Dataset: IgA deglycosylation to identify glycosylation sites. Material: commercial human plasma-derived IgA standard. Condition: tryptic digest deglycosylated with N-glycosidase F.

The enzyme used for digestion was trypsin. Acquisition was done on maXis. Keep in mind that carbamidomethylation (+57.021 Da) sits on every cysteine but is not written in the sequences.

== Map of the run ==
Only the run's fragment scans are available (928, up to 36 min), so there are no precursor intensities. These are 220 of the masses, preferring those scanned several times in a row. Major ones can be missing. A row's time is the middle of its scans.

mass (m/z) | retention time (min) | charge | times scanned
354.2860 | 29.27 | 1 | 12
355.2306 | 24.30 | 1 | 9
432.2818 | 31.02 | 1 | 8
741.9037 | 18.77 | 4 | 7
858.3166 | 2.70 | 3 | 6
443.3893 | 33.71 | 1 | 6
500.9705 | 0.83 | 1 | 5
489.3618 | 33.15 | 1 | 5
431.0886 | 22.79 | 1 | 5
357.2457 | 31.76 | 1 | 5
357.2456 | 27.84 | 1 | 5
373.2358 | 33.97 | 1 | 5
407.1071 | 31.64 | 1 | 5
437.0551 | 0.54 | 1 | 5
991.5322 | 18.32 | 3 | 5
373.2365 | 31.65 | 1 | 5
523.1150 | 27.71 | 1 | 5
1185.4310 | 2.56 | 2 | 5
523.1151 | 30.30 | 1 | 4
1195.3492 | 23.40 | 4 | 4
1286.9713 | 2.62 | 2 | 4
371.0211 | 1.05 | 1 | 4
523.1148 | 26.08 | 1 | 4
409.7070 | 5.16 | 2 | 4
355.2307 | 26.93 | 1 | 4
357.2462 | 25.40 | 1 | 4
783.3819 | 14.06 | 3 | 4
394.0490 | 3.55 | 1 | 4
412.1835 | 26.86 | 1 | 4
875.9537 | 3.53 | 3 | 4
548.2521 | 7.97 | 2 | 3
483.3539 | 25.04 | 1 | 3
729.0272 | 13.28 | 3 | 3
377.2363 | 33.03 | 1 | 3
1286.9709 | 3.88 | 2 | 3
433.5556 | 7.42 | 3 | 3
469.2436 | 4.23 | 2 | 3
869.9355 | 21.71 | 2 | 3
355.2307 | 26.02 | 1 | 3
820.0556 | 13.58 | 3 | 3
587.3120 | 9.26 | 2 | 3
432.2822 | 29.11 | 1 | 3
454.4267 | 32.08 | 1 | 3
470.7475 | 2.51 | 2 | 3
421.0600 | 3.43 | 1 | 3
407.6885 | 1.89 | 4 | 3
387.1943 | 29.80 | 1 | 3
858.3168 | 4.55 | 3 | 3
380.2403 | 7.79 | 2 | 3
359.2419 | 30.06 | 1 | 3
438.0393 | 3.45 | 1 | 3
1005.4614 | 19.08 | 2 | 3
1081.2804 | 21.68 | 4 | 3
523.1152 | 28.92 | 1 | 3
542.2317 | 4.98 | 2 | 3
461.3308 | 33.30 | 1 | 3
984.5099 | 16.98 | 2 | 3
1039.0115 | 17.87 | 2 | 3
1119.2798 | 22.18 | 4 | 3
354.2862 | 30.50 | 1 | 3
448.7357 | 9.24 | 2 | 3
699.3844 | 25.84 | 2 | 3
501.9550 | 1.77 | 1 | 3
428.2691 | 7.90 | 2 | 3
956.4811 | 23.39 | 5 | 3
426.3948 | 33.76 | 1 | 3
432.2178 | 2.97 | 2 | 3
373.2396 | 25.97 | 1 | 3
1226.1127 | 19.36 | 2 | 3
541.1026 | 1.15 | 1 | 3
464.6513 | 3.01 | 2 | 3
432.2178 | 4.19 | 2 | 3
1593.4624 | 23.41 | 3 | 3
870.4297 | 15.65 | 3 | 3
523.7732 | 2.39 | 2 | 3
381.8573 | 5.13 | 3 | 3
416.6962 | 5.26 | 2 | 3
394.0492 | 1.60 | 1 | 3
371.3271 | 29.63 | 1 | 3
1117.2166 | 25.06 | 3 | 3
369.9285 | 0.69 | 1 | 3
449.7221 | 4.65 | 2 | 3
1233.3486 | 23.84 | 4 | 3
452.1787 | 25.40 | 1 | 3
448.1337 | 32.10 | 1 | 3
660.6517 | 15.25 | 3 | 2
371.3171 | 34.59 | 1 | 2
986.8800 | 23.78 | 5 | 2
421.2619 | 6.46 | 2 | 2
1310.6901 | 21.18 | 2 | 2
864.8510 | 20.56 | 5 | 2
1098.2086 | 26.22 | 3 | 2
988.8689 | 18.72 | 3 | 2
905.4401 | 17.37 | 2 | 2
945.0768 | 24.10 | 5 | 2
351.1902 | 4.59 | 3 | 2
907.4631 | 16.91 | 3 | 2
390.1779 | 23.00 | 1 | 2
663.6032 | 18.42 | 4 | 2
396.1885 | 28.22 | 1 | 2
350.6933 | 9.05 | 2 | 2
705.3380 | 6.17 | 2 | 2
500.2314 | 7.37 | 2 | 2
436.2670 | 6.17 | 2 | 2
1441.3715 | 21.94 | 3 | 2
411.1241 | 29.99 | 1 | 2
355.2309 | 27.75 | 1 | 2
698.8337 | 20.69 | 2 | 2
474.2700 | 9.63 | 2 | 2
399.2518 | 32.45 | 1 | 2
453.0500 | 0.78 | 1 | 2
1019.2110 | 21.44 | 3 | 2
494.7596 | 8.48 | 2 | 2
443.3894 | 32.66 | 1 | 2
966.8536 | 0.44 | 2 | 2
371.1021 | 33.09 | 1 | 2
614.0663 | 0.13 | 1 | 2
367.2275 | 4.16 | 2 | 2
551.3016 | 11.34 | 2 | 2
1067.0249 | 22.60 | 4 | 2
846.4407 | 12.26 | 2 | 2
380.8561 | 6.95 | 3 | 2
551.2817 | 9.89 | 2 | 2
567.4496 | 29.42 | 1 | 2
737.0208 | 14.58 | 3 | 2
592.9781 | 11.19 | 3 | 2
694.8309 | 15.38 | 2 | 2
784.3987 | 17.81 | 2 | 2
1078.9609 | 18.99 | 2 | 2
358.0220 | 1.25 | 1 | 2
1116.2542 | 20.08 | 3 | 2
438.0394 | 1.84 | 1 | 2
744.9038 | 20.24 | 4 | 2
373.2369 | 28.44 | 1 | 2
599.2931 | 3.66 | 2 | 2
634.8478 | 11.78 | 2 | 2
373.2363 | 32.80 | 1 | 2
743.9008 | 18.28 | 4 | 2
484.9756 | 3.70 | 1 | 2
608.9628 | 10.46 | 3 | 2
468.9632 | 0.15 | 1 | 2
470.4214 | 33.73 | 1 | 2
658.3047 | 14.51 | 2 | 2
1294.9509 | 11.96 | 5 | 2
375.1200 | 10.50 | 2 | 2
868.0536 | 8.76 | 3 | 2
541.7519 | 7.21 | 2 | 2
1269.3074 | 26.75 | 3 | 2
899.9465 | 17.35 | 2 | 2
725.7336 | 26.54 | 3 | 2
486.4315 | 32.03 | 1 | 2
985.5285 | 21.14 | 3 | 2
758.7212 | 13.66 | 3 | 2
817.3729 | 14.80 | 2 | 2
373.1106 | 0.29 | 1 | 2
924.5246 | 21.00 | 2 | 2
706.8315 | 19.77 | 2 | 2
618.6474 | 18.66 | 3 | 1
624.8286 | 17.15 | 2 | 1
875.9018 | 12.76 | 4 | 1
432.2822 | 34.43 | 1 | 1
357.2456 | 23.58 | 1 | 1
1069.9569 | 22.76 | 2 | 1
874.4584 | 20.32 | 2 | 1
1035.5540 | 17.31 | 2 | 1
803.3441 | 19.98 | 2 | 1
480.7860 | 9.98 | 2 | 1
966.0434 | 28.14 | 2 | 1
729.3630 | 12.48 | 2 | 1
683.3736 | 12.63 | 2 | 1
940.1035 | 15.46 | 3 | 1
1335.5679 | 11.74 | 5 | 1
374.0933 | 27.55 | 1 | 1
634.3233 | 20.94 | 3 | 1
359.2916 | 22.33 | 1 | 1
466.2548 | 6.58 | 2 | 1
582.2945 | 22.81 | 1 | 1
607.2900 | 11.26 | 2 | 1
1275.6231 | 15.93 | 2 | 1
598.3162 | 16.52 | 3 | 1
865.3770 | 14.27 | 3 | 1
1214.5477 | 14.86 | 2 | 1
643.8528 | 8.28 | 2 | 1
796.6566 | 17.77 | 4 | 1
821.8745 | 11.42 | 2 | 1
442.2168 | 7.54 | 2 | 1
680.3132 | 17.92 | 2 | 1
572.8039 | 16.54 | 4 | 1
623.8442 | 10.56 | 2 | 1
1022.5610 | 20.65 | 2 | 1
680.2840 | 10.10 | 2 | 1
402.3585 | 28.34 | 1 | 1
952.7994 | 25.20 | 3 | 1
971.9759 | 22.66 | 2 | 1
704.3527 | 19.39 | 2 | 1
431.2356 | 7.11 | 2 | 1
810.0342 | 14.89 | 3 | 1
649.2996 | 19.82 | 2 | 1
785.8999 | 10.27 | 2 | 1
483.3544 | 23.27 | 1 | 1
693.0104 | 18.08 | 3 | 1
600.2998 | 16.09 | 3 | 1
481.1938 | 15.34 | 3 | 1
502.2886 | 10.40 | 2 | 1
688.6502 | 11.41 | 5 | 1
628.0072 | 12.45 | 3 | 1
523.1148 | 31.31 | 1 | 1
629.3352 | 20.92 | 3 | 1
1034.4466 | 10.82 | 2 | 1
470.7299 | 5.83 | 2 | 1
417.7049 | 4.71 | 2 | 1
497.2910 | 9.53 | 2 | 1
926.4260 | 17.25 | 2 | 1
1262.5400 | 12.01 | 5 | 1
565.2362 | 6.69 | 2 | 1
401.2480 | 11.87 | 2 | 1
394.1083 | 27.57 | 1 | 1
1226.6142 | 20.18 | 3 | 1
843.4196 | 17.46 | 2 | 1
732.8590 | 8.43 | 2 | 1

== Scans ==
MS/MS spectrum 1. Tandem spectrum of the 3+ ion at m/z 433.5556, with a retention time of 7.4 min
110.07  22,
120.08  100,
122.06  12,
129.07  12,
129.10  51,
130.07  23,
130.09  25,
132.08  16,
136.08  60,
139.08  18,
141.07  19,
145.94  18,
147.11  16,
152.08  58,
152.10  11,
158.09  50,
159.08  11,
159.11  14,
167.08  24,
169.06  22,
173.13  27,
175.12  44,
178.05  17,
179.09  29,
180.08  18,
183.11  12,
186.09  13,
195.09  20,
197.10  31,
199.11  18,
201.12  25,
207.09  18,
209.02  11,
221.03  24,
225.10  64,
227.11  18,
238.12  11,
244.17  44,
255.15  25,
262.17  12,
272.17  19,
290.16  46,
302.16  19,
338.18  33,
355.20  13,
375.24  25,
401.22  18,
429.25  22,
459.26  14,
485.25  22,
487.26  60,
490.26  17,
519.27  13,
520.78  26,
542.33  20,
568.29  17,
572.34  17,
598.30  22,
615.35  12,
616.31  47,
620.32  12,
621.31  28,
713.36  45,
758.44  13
Assignment: HSIFTPETNPR, 0.99
Protein: Plasminogen (PLG, P00747)
Peak assignments: y1 (175.12); y2 (272.17); y4 (487.26); y5 (616.31); y6 (713.36); b2 (225.10); b3 (338.18); b4 (485.25); y1-17 (158.09); y2-17 (255.15); y5-18 (598.30); b2-18 (207.09); b5-18 (568.29); a2 (197.10); int. IFTP (459.26); H immonium (110.07); F immonium (120.08)

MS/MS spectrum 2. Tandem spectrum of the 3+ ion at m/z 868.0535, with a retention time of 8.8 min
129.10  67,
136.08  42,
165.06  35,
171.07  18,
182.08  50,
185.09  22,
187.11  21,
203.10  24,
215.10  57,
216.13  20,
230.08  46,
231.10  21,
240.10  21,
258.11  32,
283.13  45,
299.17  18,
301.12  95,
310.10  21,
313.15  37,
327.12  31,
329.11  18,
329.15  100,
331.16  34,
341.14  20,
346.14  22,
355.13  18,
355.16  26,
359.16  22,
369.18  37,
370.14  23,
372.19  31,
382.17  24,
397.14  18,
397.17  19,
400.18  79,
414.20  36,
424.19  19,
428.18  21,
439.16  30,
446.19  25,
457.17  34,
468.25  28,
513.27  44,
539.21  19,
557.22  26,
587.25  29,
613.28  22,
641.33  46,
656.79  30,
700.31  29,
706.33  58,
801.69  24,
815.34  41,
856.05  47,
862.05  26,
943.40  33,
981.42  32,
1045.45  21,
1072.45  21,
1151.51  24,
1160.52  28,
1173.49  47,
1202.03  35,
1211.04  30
Assignment: VDNALQSGNSQESVTEQDSKDSTY, 0.99
Protein: Immunoglobulin kappa constant (IGKC, P01834) (or a close relative)
Peak assignments: y1 (182.08); y2 (283.13); y5 (613.28); y6 (700.31); y7 (815.34); y8 (943.40); y9 (1072.45); y10 (1173.49); y10^2+ (587.25); y18^2+ (981.42); y19^2+ (1045.45); b2 (215.10); b3 (329.15); b4 (400.18); b5 (513.27); b6 (641.33); b22^2+ (1160.52); b23^2+ (1211.04); b22-18^2+ (1151.51); b23-18^2+ (1202.03); a2 (187.11); a4 (372.19); precursor-18^3+ (862.05); int. TE-28 (203.10); int. SK (216.13); int. DN (230.08); int. TE (231.10); int. NAL (299.17); int. DNA (301.12); int. DSK-18 (313.15); int. DSK (331.16); int. SGNS (346.14); int. TEQ (359.16); int. DNAL (414.20); int. DSKD (446.19); Y immonium (136.08)

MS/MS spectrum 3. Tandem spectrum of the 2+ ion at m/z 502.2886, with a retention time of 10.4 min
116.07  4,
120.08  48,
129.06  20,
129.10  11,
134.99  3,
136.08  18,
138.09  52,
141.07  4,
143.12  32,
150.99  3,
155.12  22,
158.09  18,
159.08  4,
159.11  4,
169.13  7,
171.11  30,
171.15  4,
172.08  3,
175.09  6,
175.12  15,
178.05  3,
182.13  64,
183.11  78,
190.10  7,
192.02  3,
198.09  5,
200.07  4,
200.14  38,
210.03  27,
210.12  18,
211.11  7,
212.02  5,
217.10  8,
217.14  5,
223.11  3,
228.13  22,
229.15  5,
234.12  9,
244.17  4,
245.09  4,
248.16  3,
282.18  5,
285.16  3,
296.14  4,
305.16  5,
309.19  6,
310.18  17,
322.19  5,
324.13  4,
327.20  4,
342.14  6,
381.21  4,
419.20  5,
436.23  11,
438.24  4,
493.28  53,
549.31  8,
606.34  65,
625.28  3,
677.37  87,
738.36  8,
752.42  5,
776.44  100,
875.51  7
Assignment: QVVAGLNFR, 0.99
Protein: Kininogen-1 (KNG1, P01042)
Peak assignments: y1 (175.12); y2 (322.19); y3 (436.23); y4 (549.31); y5 (606.34); y6 (677.37); y7 (776.44); y8 (875.51); b2 (228.13); b3 (327.20); y1-17 (158.09); y2-17 (305.16); y3-17 (419.20); b2-18 (210.12); b2-17 (211.11); b3-18 (309.19); b3-17 (310.18); b4-17 (381.21); b5-17 (438.24); a2 (200.14); precursor-18^2+ (493.28); int. AG (129.06); int. VA-28 (143.12); int. VA (171.11); int. GLN (285.16); F immonium (120.08)

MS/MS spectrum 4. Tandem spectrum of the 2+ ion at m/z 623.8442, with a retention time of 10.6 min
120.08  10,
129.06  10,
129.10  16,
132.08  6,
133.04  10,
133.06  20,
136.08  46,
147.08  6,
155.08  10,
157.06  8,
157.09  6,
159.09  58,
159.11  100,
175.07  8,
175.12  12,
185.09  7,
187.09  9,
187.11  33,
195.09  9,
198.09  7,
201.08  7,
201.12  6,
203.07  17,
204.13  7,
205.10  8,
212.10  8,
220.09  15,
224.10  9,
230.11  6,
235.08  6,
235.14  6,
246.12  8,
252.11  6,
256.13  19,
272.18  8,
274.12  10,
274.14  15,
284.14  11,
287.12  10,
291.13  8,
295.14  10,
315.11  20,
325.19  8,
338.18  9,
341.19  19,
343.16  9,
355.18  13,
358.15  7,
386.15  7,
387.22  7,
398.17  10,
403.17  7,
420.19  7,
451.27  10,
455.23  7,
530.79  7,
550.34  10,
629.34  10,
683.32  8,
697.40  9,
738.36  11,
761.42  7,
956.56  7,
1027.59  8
Assignment: VSWIKQTIASN, 0.99
Protein: Serine protease 1 (PRSS1, P00760, Bos taurus), a common contaminant
Peak assignments: y1 (133.06); y2 (220.09); y7 (761.42); y9^2+ (530.79); b2 (187.11); b8 (956.56); b9 (1027.59); y2-17 (203.07); b3-18 (355.18); a2 (159.11); W immonium (159.09)

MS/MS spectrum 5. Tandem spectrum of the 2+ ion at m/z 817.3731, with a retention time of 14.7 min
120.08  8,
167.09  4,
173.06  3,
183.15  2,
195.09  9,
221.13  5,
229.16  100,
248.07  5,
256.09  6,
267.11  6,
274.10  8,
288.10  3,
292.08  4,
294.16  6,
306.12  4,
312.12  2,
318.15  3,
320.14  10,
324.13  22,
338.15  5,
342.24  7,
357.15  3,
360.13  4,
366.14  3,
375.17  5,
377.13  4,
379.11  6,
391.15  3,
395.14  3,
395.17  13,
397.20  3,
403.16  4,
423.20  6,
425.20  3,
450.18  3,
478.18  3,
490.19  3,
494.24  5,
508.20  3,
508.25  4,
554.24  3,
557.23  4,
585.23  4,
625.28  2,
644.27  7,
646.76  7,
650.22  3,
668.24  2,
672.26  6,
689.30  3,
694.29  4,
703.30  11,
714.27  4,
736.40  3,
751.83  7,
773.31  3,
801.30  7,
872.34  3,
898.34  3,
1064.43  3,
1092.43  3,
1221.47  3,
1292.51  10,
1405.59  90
Assignment: GDTFSCMVGHEALPL, 0.99
Protein: Immunoglobulin heavy constant alpha 1 (IGHA1, P01876)
Peak assignments: y2 (229.16); y3 (342.24); y7 (736.40); b2 (173.06); b3 (274.10); b5 (508.20); b6 (668.24); b8 (898.34); b10 (1092.43); b11 (1221.47); b12 (1292.51); b12^2+ (646.76); b13 (1405.59); b13^2+ (703.30); b14^2+ (751.83); b3-18 (256.09); b4-18 (403.16); b5-18 (490.19); b6-18 (650.22); b13-18^2+ (694.29); a10 (1064.43); int. GH-28 (167.09); int. GH (195.09); int. SC (248.07); int. HE (267.11); int. CM (292.08); int. VGH (294.16); int. GHE-18 (306.12); int. HEA-18 (320.14); int. GHE (324.13); int. HEA (338.15); int. FSC-18 (377.13); int. SCM (379.11); int. CMV (391.15); int. FSC (395.14); int. GHEA (395.17); int. VGHE (423.20); int. MVGH (425.20); int. SCMV (478.18); F immonium (120.08)

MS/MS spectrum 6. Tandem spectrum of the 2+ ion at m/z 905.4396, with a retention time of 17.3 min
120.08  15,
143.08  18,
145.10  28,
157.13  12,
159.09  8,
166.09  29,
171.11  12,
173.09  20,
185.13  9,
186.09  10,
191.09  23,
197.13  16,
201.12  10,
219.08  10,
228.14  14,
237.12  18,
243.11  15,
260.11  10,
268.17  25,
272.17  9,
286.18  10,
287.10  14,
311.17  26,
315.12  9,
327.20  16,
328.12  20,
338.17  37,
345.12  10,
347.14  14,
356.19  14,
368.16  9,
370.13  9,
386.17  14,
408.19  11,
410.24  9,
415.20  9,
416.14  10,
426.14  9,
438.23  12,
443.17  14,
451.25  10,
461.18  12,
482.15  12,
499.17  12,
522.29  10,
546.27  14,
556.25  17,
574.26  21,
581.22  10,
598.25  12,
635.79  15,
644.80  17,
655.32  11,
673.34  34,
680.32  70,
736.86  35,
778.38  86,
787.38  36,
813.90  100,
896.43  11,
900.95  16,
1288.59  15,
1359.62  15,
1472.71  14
Assignment: SMQGGLVGNDETVALTAF, 0.99
Protein: Complement C4-A (C4A, P0C0L4) (or a close relative)
Peak assignments: y1 (166.09); y2 (237.12); y3 (338.17); y4 (451.25); y5 (522.29); b2 (219.08); b3 (347.14); b5 (461.18); b6 (574.26); b7 (673.34); b13 (1288.59); b14 (1359.62); b15 (1472.71); b5-18 (443.17); b6-18 (556.25); b7-18 (655.32); a2 (191.09); a6 (546.27); precursor-18^2+ (896.43); int. GGL (228.14); int. QGG (243.11); int. ALT-18 (268.17); int. ALT (286.18); int. GND (287.10); int. GGLV (327.20); int. QGGL (356.19); int. VGND (386.17); int. GNDE (416.14); F immonium (120.08)

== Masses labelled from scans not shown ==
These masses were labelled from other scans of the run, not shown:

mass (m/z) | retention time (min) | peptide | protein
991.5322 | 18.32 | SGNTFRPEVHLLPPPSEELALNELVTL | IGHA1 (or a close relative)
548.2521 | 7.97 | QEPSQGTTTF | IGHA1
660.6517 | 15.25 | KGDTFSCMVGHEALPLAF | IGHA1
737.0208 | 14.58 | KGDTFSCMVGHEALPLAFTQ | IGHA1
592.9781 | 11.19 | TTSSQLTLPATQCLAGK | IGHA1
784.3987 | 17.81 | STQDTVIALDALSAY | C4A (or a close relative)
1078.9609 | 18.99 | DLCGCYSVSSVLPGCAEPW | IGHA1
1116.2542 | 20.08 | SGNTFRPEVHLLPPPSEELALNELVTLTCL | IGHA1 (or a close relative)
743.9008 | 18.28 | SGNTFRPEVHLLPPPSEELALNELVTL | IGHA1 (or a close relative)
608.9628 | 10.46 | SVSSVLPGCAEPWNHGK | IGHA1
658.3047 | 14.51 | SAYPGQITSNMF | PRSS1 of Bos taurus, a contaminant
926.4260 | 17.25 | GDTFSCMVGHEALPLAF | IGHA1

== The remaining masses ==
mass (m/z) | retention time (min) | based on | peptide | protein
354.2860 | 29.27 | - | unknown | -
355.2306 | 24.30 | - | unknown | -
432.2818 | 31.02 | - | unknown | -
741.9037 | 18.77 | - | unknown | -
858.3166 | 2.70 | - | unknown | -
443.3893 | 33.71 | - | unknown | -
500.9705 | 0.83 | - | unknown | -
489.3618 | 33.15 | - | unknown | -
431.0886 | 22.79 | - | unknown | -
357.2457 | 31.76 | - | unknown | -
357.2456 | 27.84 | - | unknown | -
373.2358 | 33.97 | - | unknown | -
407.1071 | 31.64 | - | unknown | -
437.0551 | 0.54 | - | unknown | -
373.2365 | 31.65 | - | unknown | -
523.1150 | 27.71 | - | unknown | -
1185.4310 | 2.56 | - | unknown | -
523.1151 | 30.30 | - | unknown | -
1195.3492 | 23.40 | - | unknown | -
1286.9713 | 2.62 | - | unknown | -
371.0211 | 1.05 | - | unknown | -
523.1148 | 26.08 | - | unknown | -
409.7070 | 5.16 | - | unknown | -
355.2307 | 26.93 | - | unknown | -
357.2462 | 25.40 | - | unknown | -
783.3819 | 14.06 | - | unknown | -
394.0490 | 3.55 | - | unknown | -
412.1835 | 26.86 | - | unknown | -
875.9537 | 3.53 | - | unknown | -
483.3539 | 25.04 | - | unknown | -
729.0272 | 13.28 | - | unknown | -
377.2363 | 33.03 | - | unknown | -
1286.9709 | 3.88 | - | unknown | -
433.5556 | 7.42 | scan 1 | HSIFTPETNPR | PLG
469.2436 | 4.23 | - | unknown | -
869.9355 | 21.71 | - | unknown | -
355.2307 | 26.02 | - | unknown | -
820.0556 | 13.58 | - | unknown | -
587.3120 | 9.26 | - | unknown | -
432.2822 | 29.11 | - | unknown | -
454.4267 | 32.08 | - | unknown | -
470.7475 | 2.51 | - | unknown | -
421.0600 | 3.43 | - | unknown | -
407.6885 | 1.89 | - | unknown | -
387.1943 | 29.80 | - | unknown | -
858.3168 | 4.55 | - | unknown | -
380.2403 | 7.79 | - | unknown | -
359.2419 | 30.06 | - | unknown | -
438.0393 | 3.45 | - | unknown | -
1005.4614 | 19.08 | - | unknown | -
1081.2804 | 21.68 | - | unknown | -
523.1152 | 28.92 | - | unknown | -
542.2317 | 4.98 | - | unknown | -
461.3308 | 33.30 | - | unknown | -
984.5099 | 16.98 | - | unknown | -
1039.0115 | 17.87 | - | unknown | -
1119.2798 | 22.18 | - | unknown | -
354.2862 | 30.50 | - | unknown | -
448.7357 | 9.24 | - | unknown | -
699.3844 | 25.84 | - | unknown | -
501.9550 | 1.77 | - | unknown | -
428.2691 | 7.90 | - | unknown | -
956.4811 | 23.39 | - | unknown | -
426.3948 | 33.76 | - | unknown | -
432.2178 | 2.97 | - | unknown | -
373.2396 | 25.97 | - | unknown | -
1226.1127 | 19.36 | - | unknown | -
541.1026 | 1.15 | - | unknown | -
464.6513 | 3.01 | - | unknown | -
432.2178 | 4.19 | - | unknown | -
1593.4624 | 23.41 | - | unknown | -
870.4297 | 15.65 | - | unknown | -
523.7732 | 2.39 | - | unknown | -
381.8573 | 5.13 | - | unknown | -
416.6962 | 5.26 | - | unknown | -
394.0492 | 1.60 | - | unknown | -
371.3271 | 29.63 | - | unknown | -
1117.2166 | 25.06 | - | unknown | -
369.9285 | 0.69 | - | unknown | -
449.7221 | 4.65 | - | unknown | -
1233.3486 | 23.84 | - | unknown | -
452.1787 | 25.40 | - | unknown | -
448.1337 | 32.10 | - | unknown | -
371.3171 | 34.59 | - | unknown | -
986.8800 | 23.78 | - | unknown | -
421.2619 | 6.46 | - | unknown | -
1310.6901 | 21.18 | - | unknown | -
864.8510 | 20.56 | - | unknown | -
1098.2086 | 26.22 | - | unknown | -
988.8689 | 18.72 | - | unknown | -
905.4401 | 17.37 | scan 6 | SMQGGLVGNDETVALTAF | C4A (or a close relative)
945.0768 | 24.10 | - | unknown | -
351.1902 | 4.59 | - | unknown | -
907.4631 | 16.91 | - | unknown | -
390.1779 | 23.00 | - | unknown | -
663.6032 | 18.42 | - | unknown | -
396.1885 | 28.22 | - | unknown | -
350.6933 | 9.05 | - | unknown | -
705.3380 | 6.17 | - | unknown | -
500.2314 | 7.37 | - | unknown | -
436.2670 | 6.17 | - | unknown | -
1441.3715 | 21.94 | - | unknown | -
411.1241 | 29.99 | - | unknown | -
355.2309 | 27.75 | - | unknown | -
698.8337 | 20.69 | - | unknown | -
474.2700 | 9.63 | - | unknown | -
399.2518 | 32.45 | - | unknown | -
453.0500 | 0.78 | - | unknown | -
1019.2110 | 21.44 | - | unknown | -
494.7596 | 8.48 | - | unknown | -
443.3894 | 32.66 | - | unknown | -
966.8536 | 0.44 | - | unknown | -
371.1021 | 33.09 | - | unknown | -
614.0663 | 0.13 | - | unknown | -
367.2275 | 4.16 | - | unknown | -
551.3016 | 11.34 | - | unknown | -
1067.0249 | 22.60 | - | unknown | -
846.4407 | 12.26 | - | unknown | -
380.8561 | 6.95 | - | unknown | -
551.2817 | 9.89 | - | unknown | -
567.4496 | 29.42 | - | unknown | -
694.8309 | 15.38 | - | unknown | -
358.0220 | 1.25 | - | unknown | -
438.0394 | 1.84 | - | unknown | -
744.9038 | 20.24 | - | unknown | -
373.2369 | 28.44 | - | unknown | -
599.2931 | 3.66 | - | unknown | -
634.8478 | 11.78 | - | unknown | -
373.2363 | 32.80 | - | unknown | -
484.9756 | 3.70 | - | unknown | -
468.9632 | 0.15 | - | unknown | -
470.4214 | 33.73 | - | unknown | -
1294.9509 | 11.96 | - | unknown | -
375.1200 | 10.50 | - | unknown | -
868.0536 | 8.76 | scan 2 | VDNALQSGNSQESVTEQDSKDSTY | IGKC (or a close relative)
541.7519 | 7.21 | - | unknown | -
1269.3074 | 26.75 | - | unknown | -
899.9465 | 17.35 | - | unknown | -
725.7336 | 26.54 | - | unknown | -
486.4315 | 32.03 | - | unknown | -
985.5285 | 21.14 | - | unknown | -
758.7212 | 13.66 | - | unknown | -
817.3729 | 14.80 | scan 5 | GDTFSCMVGHEALPL | IGHA1
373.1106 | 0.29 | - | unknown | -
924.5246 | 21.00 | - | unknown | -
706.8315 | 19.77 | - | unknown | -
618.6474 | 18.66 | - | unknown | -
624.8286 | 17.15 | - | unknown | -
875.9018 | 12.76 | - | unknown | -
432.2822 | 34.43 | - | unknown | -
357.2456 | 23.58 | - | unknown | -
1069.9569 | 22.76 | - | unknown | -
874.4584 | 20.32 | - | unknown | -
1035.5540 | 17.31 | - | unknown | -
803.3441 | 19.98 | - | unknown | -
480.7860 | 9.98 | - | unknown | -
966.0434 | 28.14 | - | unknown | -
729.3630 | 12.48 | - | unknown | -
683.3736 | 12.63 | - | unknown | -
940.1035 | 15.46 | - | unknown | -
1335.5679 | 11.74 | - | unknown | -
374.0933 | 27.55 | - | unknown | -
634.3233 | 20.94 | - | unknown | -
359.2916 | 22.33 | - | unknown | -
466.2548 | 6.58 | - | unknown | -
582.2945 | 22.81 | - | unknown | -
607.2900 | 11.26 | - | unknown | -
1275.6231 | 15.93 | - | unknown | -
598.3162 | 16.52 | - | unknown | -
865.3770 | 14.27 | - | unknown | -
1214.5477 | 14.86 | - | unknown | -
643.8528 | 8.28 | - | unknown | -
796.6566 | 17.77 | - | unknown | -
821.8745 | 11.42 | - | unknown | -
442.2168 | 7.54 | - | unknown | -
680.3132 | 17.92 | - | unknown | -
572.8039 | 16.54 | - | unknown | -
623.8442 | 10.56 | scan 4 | VSWIKQTIASN | PRSS1 of Bos taurus, a contaminant
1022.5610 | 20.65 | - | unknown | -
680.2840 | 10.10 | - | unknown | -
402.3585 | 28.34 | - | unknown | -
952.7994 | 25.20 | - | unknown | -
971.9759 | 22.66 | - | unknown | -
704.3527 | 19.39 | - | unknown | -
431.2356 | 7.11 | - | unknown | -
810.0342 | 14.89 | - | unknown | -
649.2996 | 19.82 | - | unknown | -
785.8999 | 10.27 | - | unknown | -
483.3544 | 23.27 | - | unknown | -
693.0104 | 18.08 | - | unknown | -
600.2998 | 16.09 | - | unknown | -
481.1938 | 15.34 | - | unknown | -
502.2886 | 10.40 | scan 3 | QVVAGLNFR | KNG1
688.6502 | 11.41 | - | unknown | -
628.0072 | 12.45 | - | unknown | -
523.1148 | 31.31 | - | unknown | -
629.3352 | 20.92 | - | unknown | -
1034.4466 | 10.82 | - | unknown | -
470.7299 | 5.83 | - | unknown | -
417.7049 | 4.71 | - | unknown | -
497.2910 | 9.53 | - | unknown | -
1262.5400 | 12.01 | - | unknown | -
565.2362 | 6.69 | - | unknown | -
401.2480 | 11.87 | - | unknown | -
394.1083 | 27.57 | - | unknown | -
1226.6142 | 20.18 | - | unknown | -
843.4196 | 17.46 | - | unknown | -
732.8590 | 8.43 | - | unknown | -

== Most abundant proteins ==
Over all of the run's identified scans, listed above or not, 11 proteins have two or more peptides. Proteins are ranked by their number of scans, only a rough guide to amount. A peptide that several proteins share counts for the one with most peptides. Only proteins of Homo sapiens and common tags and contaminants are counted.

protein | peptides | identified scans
Immunoglobulin heavy constant alpha 1 (IGHA1, P01876) | 27 | 61
Immunoglobulin lambda constant 2 (IGLC2, P0DOY2) (or a close relative) | 8 | 24
Immunoglobulin kappa constant (IGKC, P01834) | 9 | 23
Serine protease 1 (PRSS1, P00760, Bos taurus), a common contaminant | 11 | 21
Plasminogen (PLG, P00747) | 14 | 19
Albumin (ALB, P02768) | 5 | 7
Complement C4-A (C4A, P0C0L4) (or a close relative) | 5 | 6
Complement C3 (C3, P01024) | 5 | 5
Kininogen-1 (KNG1, P01042) | 4 | 5
Immunoglobulin alpha-2 heavy chain (P0DOX2) | 2 | 2
Immunoglobulin lambda variable 1-47 (IGLV1-47, P01700) | 2 | 2